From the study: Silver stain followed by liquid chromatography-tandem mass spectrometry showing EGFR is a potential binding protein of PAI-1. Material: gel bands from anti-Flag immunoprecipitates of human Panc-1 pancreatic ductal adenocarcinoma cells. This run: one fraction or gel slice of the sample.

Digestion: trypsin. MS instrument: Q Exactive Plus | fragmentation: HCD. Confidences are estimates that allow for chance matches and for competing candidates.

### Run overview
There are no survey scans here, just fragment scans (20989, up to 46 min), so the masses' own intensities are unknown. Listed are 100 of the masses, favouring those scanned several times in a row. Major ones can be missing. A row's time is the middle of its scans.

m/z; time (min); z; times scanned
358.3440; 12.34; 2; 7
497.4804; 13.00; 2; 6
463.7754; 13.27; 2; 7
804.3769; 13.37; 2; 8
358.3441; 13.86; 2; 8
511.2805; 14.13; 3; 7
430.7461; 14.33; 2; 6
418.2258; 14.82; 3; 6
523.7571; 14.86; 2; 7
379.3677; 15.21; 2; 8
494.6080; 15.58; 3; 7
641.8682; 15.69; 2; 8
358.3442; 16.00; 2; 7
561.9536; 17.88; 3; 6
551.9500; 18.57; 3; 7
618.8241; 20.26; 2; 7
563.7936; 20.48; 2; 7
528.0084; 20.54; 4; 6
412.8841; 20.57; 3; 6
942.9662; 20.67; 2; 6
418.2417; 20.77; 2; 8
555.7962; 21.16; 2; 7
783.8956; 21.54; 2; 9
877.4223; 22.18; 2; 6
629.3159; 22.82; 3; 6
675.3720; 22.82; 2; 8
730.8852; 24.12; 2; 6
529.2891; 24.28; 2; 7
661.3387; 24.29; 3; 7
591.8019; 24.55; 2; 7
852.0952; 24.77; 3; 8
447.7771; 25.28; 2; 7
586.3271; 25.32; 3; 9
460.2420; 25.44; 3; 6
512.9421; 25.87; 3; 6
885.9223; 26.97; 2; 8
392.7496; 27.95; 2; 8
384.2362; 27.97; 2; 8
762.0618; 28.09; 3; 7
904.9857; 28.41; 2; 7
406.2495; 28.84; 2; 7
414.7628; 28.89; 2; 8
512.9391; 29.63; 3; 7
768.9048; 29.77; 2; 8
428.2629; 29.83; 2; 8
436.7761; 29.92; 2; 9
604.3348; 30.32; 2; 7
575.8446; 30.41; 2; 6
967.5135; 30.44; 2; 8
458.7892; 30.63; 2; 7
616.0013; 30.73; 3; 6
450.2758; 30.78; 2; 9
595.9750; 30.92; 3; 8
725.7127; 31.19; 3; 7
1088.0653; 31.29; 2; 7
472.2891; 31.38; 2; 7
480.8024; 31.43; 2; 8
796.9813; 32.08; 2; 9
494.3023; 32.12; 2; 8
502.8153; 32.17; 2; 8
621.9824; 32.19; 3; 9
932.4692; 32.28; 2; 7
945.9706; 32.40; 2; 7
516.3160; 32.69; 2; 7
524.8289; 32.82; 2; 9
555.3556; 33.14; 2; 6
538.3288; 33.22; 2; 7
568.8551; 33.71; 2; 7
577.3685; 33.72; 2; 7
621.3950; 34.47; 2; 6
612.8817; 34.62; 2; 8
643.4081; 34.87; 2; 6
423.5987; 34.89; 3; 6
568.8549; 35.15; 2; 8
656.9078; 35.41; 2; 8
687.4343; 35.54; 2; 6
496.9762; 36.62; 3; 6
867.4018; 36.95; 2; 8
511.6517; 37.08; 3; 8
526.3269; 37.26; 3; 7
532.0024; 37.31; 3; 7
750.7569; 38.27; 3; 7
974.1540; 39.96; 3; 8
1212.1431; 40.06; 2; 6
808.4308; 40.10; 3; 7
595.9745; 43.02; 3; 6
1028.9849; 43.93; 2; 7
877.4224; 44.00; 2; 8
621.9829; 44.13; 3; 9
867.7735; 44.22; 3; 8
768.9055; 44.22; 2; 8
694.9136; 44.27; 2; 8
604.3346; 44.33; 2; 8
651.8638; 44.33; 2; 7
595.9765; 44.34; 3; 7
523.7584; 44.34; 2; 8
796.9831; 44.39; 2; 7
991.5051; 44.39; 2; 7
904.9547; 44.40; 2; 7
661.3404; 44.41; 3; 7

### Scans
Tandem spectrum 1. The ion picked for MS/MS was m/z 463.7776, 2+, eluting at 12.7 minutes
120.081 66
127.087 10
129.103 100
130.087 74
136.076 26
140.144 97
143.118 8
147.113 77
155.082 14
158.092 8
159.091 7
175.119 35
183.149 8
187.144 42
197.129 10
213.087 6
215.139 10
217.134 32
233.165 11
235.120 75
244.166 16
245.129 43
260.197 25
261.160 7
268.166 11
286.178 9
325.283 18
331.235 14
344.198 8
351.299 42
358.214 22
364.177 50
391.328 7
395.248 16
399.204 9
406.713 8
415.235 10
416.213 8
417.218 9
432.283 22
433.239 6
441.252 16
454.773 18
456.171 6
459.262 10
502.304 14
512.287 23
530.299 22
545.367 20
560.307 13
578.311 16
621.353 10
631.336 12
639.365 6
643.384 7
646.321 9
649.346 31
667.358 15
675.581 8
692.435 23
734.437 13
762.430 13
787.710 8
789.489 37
Interpreted peaks: 120.081 [F immonium], 129.103 [y1-H2O], 130.087 [y1-NH3], 147.113 [y1], 187.144 [internal LT-CO], 197.129 [internal LT-H2O], 215.139 [internal LT], 217.134 [internal PF-CO], 233.165 [internal FL-CO], 235.120 [b2], 245.129 [internal PF], 260.197 [y2], 261.160 [internal FL], 268.166 [internal LTA-H2O], 286.178 [internal LTA], 331.235 [y3], 358.214 [internal PFL], 364.177 [b3-H2O], 395.248 [y7²⁺], 432.283 [y4], 454.773 [p-H2O²⁺], 459.262 [internal PFLT], 530.299 [internal PFLTA], 545.367 [y5], 578.311 [b5-H2O], 639.365 [a6], 643.384 [internal PFLTAL], 649.346 [b6-H2O], 667.358 [b6], 692.435 [y6], 762.430 [b7-H2O], 789.489 [y7]
First choice: HPFLTALK (very strong, 99%)

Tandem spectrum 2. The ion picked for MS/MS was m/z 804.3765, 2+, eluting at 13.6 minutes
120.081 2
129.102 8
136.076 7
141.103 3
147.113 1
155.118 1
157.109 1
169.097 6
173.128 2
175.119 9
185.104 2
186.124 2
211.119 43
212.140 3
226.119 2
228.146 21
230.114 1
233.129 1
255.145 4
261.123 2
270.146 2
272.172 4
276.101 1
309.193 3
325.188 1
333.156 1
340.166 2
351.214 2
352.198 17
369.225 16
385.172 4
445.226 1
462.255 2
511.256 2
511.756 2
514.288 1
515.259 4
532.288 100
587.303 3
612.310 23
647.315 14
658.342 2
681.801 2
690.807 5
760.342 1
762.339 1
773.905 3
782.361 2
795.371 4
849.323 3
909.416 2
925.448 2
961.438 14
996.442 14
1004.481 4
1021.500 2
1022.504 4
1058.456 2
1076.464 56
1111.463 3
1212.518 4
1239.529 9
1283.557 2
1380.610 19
Interpreted peaks: 120.081 [F immonium], 136.076 [Y immonium], 141.103 [internal PA-CO], 157.109 [y1-H2O], 169.097 [internal PA], 175.119 [y1], 211.119 [b2-NH3], 228.146 [b2], 233.129 [internal YP-CO], 255.145 [y2-NH3], 261.123 [internal YP], 270.146 [internal PAT], 272.172 [y2], 351.214 [y3-H2O], 352.198 [y3-NH3], 369.225 [y3], 385.172 [internal PATD], 515.259 [y4-NH3], 532.288 [y4], 612.310 [b6], 647.315 [y5], 681.801 [y12-H2O²⁺], 690.807 [y12²⁺], 760.342 [y13-NH3²⁺], 762.339 [y6], 795.371 [p-H2O²⁺], 909.416 [y7], 961.438 [b9], 996.442 [y8], 1058.456 [b10-H2O], 1076.464 [b10], 1111.463 [y9], 1212.518 [y10], 1239.529 [b11], 1283.557 [y11], 1380.610 [y12]
First choice: ARPATDSFDDYPPR (very strong, 99%)

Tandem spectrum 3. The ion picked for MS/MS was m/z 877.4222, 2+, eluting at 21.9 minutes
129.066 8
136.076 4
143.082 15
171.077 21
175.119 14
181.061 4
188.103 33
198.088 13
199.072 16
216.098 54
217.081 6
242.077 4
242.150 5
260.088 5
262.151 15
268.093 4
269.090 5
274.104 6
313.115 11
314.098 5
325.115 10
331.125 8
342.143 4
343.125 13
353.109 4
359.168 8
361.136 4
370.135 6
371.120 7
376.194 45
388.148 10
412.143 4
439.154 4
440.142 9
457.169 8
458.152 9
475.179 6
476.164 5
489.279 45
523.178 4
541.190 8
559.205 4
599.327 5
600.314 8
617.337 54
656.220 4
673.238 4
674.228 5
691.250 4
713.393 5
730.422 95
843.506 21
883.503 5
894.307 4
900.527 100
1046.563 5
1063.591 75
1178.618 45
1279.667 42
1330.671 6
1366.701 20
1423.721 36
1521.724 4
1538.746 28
Interpreted peaks: 136.076 [Y immonium], 175.119 [y1], 188.103 [a2], 198.088 [b2-H2O], 199.072 [b2-NH3], 216.098 [b2], 217.081 [internal TD], 242.077 [internal DGS-H2O], 242.150 [internal LQ], 260.088 [internal DGS], 262.151 [y2], 274.104 [internal TDG], 313.115 [b3-H2O], 314.098 [b3-NH3], 331.125 [b3], 359.168 [y3-NH3], 361.136 [internal TDGS], 370.135 [b4-H2O], 371.120 [b4-NH3], 376.194 [y3], 388.148 [b4], 457.169 [b5-H2O], 458.152 [b5-NH3], 475.179 [b5], 489.279 [y4], 559.205 [b6-NH3], 599.327 [y5-H2O], 600.314 [y5-NH3], 617.337 [y5], 673.238 [b7-H2O], 674.228 [b7-NH3], 691.250 [b7], 713.393 [y6-NH3], 730.422 [y6], 843.506 [y7], 883.503 [y8-NH3], 894.307 [b9-NH3], 900.527 [y8], 1046.563 [y9-NH3], 1063.591 [y9], 1178.618 [y10], 1279.667 [y11], 1366.701 [y12], 1423.721 [y13], 1521.724 [y14-NH3], 1538.746 [y14]
First choice: NTDGSTDYGILQINSR (very strong, 99%)

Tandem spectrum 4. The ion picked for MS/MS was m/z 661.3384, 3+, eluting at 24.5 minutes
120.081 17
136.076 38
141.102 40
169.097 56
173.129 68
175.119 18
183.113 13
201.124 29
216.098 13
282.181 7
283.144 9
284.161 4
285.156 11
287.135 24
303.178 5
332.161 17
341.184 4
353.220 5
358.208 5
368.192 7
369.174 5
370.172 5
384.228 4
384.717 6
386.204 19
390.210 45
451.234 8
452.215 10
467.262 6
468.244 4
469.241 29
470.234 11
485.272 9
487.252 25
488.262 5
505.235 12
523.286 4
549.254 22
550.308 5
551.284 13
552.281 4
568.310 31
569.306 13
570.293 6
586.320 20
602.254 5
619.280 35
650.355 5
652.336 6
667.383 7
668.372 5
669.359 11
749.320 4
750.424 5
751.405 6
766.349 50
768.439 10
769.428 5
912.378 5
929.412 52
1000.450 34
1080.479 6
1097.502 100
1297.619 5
Interpreted peaks: 120.081 [F immonium], 136.076 [Y immonium], 141.102 [internal PA-CO], 169.097 [internal PA], 173.129 [a2], 175.119 [y1], 183.113 [b2-H2O], 201.124 [b2], 216.098 [internal TN], 284.161 [b3-H2O], 285.156 [internal NAV], 287.135 [internal TNA], 303.178 [y2], 332.161 [internal PAY], 384.228 [internal NAVV], 386.204 [internal VTNA], 390.210 [y3], 469.241 [b5-H2O], 487.252 [b5], 505.235 [y4], 549.254 [y9²⁺], 568.310 [b6-H2O], 586.320 [b6], 602.254 [y5-NH3], 619.280 [y5], 667.383 [b7-H2O], 749.320 [y6-NH3], 766.349 [y6], 912.378 [y7-NH3], 929.412 [y7], 1000.450 [y8], 1080.479 [y9-NH3], 1097.502 [y9], 1297.619 [y11]
First choice: TVTNAVVTVPAYFNDSQR (very strong, 99%)

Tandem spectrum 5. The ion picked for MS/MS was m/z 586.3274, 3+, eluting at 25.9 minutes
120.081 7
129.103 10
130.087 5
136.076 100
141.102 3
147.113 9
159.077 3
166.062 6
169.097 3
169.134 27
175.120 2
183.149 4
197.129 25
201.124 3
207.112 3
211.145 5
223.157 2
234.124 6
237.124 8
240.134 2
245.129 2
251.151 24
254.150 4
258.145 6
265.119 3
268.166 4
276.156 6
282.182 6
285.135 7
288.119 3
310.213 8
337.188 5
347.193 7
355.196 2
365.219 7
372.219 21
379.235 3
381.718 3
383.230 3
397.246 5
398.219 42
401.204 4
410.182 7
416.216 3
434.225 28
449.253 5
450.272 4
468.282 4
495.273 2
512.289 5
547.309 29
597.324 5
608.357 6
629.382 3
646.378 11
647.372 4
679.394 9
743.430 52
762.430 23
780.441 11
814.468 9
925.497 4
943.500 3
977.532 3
Interpreted peaks: 120.081 [F immonium], 129.103 [y1-H2O], 130.087 [y1-NH3], 136.076 [Y immonium], 141.102 [internal AP-CO], 147.113 [y1], 159.077 [internal SA], 169.097 [internal AP], 169.134 [internal PV-CO], 183.149 [internal PL-CO], 197.129 [internal PV], 201.124 [internal IS], 211.145 [internal PL], 223.157 [a2], 237.124 [internal TY-CO], 245.129 [internal FP], 251.151 [b2], 258.145 [y2-H2O], 265.119 [internal TY], 268.166 [internal APV], 276.156 [y2], 282.182 [internal PLA], 285.135 [internal HF], 288.119 [internal SAE], 310.213 [internal PVI], 347.193 [y3], 372.219 [y7²⁺], 381.718 [b7-H2O²⁺], 383.230 [internal PLAT], 397.246 [internal PVIS], 398.219 [b3], 401.204 [internal ISAE], 416.216 [y4-H2O], 434.225 [y4], 468.282 [internal PVISA], 495.273 [b4], 547.309 [y5], 597.324 [internal PVISAE], 608.357 [b5], 646.378 [y6], 679.394 [b6], 743.430 [y7], 762.430 [b7-H2O], 780.441 [b7], 814.468 [y8], 925.497 [b8-H2O], 943.500 [b8], 977.532 [y9]
First choice: IHFPLATYAPVISAEK (very strong, 99%)

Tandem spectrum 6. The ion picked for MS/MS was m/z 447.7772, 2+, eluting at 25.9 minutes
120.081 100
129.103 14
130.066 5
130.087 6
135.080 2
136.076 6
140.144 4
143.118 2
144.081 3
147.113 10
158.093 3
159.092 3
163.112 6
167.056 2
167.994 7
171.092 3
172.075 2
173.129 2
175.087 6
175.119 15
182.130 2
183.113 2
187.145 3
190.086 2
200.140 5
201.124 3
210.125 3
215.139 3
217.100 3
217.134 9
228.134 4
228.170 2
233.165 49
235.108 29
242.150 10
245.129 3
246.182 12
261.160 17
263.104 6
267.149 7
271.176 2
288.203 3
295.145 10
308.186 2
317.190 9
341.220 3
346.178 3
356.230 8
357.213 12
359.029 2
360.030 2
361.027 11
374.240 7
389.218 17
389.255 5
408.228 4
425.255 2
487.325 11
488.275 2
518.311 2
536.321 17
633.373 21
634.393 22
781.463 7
Interpreted peaks: 120.081 [F immonium], 129.103 [y1-H2O], 130.087 [y1-NH3], 147.113 [y1], 200.140 [internal QV-CO], 228.134 [internal QV], 228.170 [y2-H2O], 233.165 [a2], 242.150 [internal LQ], 246.182 [y2], 261.160 [b2], 267.149 [internal FF-CO], 295.145 [internal FF], 341.220 [internal LQV], 356.230 [y3-H2O], 357.213 [y3-NH3], 374.240 [y3], 389.218 [internal FLQ], 408.228 [b3], 487.325 [y4], 634.393 [y5], 781.463 [y6]
First choice: LFFLQVK (very strong, 99%)

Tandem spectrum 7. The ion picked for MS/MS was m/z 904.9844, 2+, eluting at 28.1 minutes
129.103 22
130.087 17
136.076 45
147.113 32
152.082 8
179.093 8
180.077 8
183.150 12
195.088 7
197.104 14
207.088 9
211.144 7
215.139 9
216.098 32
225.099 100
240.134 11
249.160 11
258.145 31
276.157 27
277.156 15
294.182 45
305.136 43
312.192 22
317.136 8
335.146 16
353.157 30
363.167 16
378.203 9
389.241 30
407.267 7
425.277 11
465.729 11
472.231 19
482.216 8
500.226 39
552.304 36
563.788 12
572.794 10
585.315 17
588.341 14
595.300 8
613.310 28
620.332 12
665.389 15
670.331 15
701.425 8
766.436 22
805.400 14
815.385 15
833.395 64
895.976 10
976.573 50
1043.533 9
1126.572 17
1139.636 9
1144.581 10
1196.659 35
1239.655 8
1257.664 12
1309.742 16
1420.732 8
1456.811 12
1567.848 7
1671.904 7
Interpreted peaks: 129.103 [y1-H2O], 130.087 [y1-NH3], 136.076 [Y immonium], 147.113 [y1], 183.150 [internal PI-CO], 197.104 [a2], 207.088 [b2-H2O], 211.144 [internal PI], 215.139 [internal IT], 216.098 [internal SQ], 225.099 [b2], 249.160 [internal LY-CO], 258.145 [y2-H2O], 276.157 [y2], 277.156 [internal LY], 294.182 [internal PIT-H2O], 312.192 [internal PIT], 335.146 [b3-H2O], 353.157 [b3], 363.167 [internal SQF], 378.203 [internal TLY], 389.241 [y3], 425.277 [internal PITL], 465.729 [b8²⁺], 472.231 [a4], 482.216 [b4-H2O], 500.226 [b4], 552.304 [y4], 563.788 [b10-H2O²⁺], 572.794 [b10²⁺], 585.315 [a5], 588.341 [internal PITLY], 595.300 [b5-H2O], 613.310 [b5], 620.332 [b11-H2O²⁺], 665.389 [y5], 670.331 [b6], 701.425 [internal PITLYL], 766.436 [y6], 805.400 [a7], 815.385 [b7-H2O], 833.395 [b7], 895.976 [p-H2O²⁺], 976.573 [y8], 1043.533 [b9], 1126.572 [b10-H2O], 1139.636 [y9], 1144.581 [b10], 1196.659 [y10], 1239.655 [b11-H2O], 1257.664 [b11], 1309.742 [y11], 1420.732 [b12], 1456.811 [y12], 1567.848 [y13-NH3], 1671.904 [y14]
First choice: HSQFIGYPITLYLEK (weak, 50%) / HSQFLGYPITLYLEK (weak, 50%)

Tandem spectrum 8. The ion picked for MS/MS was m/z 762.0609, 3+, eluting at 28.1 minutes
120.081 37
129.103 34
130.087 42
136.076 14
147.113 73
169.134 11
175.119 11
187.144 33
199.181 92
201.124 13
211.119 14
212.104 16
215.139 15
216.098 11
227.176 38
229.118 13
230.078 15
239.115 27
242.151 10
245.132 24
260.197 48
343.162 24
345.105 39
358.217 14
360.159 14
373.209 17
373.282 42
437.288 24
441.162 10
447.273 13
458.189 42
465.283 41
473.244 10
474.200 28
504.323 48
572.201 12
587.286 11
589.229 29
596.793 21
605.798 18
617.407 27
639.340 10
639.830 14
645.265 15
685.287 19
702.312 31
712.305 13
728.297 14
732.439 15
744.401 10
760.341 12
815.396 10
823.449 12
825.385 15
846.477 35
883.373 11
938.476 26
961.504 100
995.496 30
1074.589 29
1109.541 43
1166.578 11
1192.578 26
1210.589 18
Interpreted peaks: 120.081 [F immonium], 129.103 [y1-H2O], 130.087 [y1-NH3], 147.113 [y1], 187.144 [y3²⁺], 199.181 [a2], 201.124 [internal LD-CO], 211.119 [internal TH-CO], 212.104 [internal PN], 215.139 [internal IT], 216.098 [internal NT], 227.176 [b2], 229.118 [internal LD], 230.078 [internal DN], 239.115 [internal TH], 245.132 [internal IM], 260.197 [y2], 343.162 [internal LDN], 345.105 [internal DND], 358.217 [internal IML], 360.159 [internal DIM], 373.282 [y3], 437.288 [a4], 447.273 [b4-H2O], 458.189 [internal LDND], 465.283 [b4], 473.244 [internal DIML], 474.200 [internal PNFN[Deamidated]], 504.323 [y4], 596.793 [b11-H2O²⁺], 605.798 [b11²⁺], 617.407 [y5], 645.265 [internal PNFN[Deamidated]GN], 732.439 [y6], 823.449 [b7], 825.385 [b15-H2O²⁺], 846.477 [y7], 938.476 [b8], 961.504 [y8], 995.496 [b9], 1074.589 [y9], 1109.541 [b10], 1192.578 [b11-H2O], 1210.589 [b11]
First choice: IITHPNFN[Deamidated]GNTLDNDIMLIK (very strong, 98%)

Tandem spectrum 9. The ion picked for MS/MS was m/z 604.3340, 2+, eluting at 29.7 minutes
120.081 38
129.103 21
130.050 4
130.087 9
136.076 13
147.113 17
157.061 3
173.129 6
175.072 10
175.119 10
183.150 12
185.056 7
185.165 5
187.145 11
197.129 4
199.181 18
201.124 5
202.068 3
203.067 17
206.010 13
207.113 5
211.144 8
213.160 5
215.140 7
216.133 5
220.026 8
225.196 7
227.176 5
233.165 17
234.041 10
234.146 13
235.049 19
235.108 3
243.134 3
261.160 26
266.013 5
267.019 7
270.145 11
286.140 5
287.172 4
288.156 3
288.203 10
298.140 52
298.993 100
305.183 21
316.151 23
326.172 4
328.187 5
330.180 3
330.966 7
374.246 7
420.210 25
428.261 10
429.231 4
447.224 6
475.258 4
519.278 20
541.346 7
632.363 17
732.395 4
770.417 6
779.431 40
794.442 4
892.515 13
Interpreted peaks: 120.081 [F immonium], 129.103 [y1-H2O], 130.087 [y1-NH3], 147.113 [y1], 173.129 [internal SL-CO], 175.072 [a2], 185.056 [b2-H2O], 185.165 [internal LV-CO], 199.181 [internal LI-CO], 201.124 [internal SL], 203.067 [b2], 213.160 [internal LV], 216.133 [y2-H2O], 227.176 [internal LI], 233.165 [internal IF-CO], 234.146 [y2], 261.160 [internal IF], 286.140 [internal VDA], 287.172 [y3-H2O], 288.156 [a3], 298.140 [b3-H2O], 305.183 [y3], 316.151 [b3], 328.187 [internal LVD], 374.246 [internal LIF], 420.210 [y4], 429.231 [b4], 475.258 [internal FLVD], 519.278 [y5], 632.363 [y6], 779.431 [y7], 892.515 [y8]
First choice: DSLIFLVDASK (very strong, 99%)

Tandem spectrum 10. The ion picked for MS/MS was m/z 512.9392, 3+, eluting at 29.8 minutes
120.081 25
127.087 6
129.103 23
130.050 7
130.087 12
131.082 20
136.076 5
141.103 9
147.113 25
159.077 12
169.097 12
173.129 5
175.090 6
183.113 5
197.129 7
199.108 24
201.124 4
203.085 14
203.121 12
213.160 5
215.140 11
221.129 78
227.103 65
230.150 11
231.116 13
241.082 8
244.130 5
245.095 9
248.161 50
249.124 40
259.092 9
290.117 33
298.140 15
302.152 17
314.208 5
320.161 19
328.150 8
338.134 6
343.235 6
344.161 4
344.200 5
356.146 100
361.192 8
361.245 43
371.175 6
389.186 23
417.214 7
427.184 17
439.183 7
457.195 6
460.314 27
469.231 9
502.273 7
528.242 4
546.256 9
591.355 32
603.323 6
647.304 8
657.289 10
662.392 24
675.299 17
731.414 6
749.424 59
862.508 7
Interpreted peaks: 120.081 [F immonium], 129.103 [y1-H2O], 130.087 [y1-NH3], 131.082 [internal SA-CO], 141.103 [internal AP-CO], 147.113 [y1], 159.077 [internal SA], 169.097 [internal AP], 173.129 [internal IS-CO], 175.090 [internal AM-CO], 183.113 [internal IS-H2O], 197.129 [internal LT-H2O], 199.108 [internal PE-CO], 201.124 [internal IS], 203.085 [internal AM], 213.160 [internal VL], 215.140 [internal LT], 221.129 [a2], 227.103 [internal PE], 230.150 [y2-H2O], 231.116 [b2-H2O], 241.082 [internal EE-H2O], 248.161 [y2], 249.124 [b2], 259.092 [internal EE], 290.117 [internal SAM], 298.140 [internal APE], 302.152 [b3-H2O], 314.208 [internal VLT], 320.161 [b3], 338.134 [internal PEE-H2O], 343.235 [y3-H2O], 344.200 [internal MVL], 356.146 [internal PEE], 361.245 [y3], 389.186 [internal SAMV], 417.214 [b4], 427.184 [internal APEE], 460.314 [y4], 469.231 [internal PEEI], 528.242 [b5-H2O], 546.256 [b5], 591.355 [y5], 647.304 [a6], 657.289 [b6-H2O], 662.392 [y6], 675.299 [b6], 731.414 [y7-H2O], 749.424 [y7], 862.508 [y8]
First choice: TFAPEEISAMVLTK (very strong, 99%)

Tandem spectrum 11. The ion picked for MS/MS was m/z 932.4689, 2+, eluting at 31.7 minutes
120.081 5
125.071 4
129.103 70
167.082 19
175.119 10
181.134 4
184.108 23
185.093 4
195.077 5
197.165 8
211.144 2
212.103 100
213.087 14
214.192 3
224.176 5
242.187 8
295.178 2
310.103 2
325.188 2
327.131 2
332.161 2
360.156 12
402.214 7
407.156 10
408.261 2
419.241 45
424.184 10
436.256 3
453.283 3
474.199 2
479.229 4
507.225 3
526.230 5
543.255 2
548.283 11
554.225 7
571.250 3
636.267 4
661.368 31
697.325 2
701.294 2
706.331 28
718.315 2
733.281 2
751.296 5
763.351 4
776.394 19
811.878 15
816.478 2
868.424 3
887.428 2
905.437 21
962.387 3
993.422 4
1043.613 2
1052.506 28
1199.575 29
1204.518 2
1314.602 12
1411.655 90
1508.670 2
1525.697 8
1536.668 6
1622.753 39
Interpreted peaks: 120.081 [F immonium], 175.119 [y1], 184.108 [internal PN-CO], 185.093 [internal PD-CO], 211.144 [internal IP], 212.103 [internal PN], 213.087 [internal PD], 214.192 [a2], 224.176 [b2-H2O], 242.187 [b2], 325.188 [internal IPN], 327.131 [internal NPD], 360.156 [internal PDF], 402.214 [y3-NH3], 419.241 [y3], 424.184 [internal PNPD], 436.256 [b4-NH3], 453.283 [b4], 474.199 [internal NPDF], 507.225 [internal PDFF], 548.283 [y4], 571.250 [internal PNPDF], 636.267 [internal PDFFE], 661.368 [y5], 697.325 [y11-H2O²⁺], 706.331 [y11²⁺], 718.315 [internal PNPDFF], 751.296 [internal PDFFED], 763.351 [y12²⁺], 776.394 [y6], 811.878 [y13²⁺], 868.424 [y14²⁺], 887.428 [y7-H2O], 905.437 [y7], 1052.506 [y8], 1199.575 [y9], 1314.602 [y10], 1411.655 [y11], 1508.670 [y12-NH3], 1525.697 [y12], 1622.753 [y13]
First choice: KIPNPDFFEDLEPFR (very strong, 99%)

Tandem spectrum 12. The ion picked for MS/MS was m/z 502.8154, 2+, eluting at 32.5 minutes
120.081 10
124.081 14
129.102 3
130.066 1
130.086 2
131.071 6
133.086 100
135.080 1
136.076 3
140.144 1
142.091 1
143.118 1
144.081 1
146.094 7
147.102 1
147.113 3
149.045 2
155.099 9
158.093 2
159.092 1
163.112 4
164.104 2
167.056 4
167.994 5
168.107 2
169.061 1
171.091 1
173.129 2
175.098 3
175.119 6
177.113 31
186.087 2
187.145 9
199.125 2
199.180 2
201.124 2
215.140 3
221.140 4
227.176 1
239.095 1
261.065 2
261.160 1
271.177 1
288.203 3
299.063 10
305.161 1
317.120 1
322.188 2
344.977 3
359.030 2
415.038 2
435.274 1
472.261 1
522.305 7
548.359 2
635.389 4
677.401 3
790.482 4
Interpreted peaks: 120.081 [F immonium], 158.093 [y1-NH3], 175.119 [y1], 187.145 [a2], 215.140 [b2], 271.177 [y2-NH3], 288.203 [y2], 548.359 [y4], 677.401 [y5], 790.482 [y6]
First choice: TLIEFLLR (strong, 90%)

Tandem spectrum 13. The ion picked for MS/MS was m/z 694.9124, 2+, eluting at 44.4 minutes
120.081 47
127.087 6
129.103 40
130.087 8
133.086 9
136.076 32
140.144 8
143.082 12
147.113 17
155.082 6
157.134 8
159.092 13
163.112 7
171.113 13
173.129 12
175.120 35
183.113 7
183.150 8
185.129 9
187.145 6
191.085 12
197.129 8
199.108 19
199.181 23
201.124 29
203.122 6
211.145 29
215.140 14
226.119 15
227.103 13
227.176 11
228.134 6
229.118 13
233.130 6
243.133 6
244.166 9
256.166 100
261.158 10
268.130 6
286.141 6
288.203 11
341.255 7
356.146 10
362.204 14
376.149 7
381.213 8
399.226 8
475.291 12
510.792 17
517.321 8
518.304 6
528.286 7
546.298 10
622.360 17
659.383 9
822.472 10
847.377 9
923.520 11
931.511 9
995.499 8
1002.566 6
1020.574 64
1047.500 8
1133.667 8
Interpreted peaks: 120.081 [F immonium], 129.103 [y1-H2O], 130.087 [y1-NH3], 143.082 [b2], 147.113 [y1], 256.166 [b3], 261.158 [y2], 268.130 [internal PTS-H2O], 286.141 [internal PTS], 362.204 [y3], 399.226 [internal LPTS], 475.291 [y4], 510.792 [y9²⁺], 622.360 [y5], 822.472 [y7], 923.520 [y8], 1002.566 [y9-H2O], 1020.574 [y9], 1133.667 [y10]
First choice: AAILPTSIFLTNK (very strong, 99%)

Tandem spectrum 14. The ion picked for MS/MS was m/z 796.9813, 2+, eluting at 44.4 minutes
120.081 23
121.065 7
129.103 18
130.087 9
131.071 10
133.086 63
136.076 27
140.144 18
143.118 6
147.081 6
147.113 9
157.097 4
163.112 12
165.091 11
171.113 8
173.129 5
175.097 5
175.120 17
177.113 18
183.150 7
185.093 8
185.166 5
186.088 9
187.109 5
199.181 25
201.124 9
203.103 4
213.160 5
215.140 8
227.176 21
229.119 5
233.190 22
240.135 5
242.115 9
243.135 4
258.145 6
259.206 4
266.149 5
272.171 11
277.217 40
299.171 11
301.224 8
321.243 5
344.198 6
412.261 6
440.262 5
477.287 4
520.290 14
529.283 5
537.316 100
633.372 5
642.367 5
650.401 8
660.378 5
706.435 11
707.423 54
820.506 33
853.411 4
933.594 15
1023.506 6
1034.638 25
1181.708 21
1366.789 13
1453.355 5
Interpreted peaks: 120.081 [F immonium], 143.118 [internal LG-CO], 171.113 [internal LG], 175.120 [y1], 186.088 [internal GQ], 199.181 [a2], 215.140 [internal TL], 227.176 [b2], 266.149 [internal PPA], 272.171 [y2], 299.171 [internal LGQ], 412.261 [b4], 440.262 [y4], 520.290 [y5-NH3], 537.316 [y5], 633.372 [y6-NH3], 642.367 [b6-H2O], 650.401 [y6], 660.378 [b6], 707.423 [y7], 820.506 [y8], 933.594 [y9], 1034.638 [y10], 1181.708 [y11], 1366.789 [y13]
First choice: LLGQFTLIGIPPAPR (very strong, 99%)

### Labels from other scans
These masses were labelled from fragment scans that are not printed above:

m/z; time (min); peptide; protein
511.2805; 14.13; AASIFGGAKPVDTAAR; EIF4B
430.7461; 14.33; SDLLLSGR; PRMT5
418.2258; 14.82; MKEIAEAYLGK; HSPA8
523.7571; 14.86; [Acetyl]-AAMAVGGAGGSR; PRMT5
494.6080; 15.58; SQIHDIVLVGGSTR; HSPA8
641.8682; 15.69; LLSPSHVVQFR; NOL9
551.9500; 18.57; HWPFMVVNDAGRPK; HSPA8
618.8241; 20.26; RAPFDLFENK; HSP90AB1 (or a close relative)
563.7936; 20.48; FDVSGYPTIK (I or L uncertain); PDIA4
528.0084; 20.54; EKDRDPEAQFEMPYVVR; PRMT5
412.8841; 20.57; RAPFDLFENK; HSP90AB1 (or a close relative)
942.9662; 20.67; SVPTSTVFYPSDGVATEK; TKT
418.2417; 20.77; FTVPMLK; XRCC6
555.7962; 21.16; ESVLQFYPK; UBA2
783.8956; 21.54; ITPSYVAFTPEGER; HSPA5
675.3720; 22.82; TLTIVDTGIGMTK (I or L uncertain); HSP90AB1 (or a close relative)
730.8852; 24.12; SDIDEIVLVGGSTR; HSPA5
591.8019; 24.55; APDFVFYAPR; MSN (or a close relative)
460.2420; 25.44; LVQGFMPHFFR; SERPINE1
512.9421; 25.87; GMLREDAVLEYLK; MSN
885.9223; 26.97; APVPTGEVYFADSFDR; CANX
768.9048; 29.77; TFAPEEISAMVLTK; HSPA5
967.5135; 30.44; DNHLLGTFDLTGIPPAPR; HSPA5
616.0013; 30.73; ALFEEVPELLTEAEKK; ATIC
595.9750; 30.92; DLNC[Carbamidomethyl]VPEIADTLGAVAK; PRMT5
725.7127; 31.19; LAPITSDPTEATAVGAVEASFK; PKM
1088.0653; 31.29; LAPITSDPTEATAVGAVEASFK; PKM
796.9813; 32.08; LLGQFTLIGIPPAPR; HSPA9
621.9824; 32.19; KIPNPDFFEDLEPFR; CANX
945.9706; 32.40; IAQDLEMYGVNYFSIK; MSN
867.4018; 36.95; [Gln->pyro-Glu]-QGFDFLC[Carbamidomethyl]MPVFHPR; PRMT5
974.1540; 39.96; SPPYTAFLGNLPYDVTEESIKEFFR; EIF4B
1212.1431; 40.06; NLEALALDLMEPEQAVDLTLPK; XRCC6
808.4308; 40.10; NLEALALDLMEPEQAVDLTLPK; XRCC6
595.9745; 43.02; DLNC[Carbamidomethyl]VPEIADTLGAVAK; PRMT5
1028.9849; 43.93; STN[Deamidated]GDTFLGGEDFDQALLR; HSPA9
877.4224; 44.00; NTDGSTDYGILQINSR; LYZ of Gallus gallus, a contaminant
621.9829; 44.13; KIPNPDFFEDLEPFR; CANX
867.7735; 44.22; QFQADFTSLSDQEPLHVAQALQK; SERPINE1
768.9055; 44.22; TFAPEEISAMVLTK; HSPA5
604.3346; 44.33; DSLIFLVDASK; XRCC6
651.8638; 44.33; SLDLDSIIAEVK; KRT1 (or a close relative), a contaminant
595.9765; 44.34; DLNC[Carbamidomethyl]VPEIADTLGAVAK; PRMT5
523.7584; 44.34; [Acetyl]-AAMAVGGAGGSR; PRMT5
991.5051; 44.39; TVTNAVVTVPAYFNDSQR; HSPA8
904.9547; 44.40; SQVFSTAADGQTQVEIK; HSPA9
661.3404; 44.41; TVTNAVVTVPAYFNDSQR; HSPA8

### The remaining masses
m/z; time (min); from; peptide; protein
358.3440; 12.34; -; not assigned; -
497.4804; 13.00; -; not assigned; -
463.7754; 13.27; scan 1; HPFLTALK; AKT2 (or a close relative)
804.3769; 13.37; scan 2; ARPATDSFDDYPPR; EIF4B
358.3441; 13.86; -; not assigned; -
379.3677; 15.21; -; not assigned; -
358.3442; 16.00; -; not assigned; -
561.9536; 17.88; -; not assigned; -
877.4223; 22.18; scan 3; NTDGSTDYGILQINSR; LYZ of Gallus gallus, a contaminant
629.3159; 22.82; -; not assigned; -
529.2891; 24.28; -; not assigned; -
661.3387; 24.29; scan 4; TVTNAVVTVPAYFNDSQR; HSPA8
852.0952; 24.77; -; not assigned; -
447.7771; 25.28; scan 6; LFFLQVK; MSN (or a close relative)
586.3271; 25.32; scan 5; IHFPLATYAPVISAEK; TUBA1A (or a close relative)
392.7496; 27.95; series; probably an ethoxylated polymer, in a series with steps of C2H4O; -
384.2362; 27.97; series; probably an ethoxylated polymer, in a series with steps of C2H4O; -
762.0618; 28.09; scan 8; IITHPNFN[Deamidated]GNTLDNDIMLIK; Trypsin (P00761) of Sus scrofa, a contaminant
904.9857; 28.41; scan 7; HSQFIGYPITLYLEK (I or L uncertain); HSP90AB1 (or a close relative)
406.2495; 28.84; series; probably an ethoxylated polymer, in a series with steps of C2H4O; -
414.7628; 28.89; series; probably an ethoxylated polymer, in a series with steps of C2H4O; -
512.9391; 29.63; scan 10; TFAPEEISAMVLTK; HSPA5
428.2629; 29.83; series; probably an ethoxylated polymer, in a series with steps of C2H4O; -
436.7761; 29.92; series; probably an ethoxylated polymer, in a series with steps of C2H4O; -
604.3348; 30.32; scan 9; DSLIFLVDASK; XRCC6
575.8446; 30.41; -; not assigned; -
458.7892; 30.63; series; probably an ethoxylated polymer, in a series with steps of C2H4O; -
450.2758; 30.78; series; probably an ethoxylated polymer, in a series with steps of C2H4O; -
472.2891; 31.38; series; probably an ethoxylated polymer, in a series with steps of C2H4O; -
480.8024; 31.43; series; probably an ethoxylated polymer, in a series with steps of C2H4O; -
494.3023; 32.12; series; probably an ethoxylated polymer, in a series with steps of C2H4O; -
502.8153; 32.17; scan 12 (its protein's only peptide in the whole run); TLIEFLLR; LAP3 (rests on one peptide)
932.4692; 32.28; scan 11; KIPNPDFFEDLEPFR; CANX
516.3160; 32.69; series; probably an ethoxylated polymer, in a series with steps of C2H4O; -
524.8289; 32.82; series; probably an ethoxylated polymer, in a series with steps of C2H4O; -
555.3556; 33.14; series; probably an ethoxylated polymer, in a series with steps of C2H4O; -
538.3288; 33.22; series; probably an ethoxylated polymer, in a series with steps of C2H4O; -
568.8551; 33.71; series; probably an ethoxylated polymer, in a series with steps of C2H4O; -
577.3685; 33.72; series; probably an ethoxylated polymer, in a series with steps of C2H4O; -
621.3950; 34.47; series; probably an ethoxylated polymer, in a series with steps of C2H4O; -
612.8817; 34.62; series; probably an ethoxylated polymer, in a series with steps of C2H4O; -
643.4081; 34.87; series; probably an ethoxylated polymer, in a series with steps of C2H4O; -
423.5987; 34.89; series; probably an ethoxylated polymer, in a series with steps of C2H4O; -
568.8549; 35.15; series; probably an ethoxylated polymer, in a series with steps of C2H4O; -
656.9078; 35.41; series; probably an ethoxylated polymer, in a series with steps of C2H4O; -
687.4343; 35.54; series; probably an ethoxylated polymer, in a series with steps of C2H4O; -
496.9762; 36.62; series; probably an ethoxylated polymer, in a series with steps of C2H4O; -
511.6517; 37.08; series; probably an ethoxylated polymer, in a series with steps of C2H4O; -
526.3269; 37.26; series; probably an ethoxylated polymer, in a series with steps of C2H4O; -
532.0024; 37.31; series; probably an ethoxylated polymer, in a series with steps of C2H4O; -
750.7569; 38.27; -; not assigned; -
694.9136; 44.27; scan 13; AAILPTSIFLTNK; PRMT5
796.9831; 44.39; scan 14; LLGQFTLIGIPPAPR; HSPA9

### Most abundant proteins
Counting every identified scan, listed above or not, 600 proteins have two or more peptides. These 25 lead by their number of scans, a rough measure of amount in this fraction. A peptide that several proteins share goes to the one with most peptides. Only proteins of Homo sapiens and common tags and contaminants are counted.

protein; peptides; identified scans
Heat shock cognate 71 kDa protein (HSPA8, P11142); 55; 472
Protein arginine N-methyltransferase 5 (PRMT5, O14744); 71; 435
Endoplasmic reticulum chaperone BiP (HSPA5, P11021); 43; 404
X-ray repair cross-complementing protein 6 (XRCC6, P12956); 66; 291
Moesin (MSN, P26038); 48; 289
Heat shock protein HSP 90-beta (HSP90AB1, P08238); 54; 233
Stress-70 protein, mitochondrial (HSPA9, P38646); 43; 221
Plasminogen activator inhibitor 1 (SERPINE1, P05121); 31; 207
Eukaryotic translation initiation factor 4B (EIF4B, P23588); 53; 199
Pyruvate kinase PKM (PKM, P14618); 37; 185
Polyadenylate-binding protein 1 (PABPC1, P11940); 42; 182
Prelamin-A/C (LMNA, P02545); 51; 164
Ezrin (EZR, P15311); 35; 162
Protein disulfide-isomerase A4 (PDIA4, P13667); 45; 136
Transketolase (TKT, P29401); 36; 134
Trifunctional enzyme subunit alpha, mitochondrial (HADHA, P40939); 39; 133
Glycine--tRNA ligase (GARS1, P41250); 39; 128
60 kDa heat shock protein, mitochondrial (HSPD1, P10809); 40; 122
Plastin-3 (PLS3, P13797); 34; 110
X-ray repair cross-complementing protein 5 (XRCC5, P13010); 36; 106
Tubulin beta chain (TUBB, P07437); 29; 106
Heat shock 70 kDa protein 1A (HSPA1A, P0DMV8); 35; 102
Calpain-2 catalytic subunit (CAPN2, P17655); 37; 101
Keratin, type II cytoskeletal 1 (KRT1, P04264), a common contaminant; 37; 100
Tubulin alpha-1A chain (TUBA1A, Q71U36) (or a close relative); 23; 93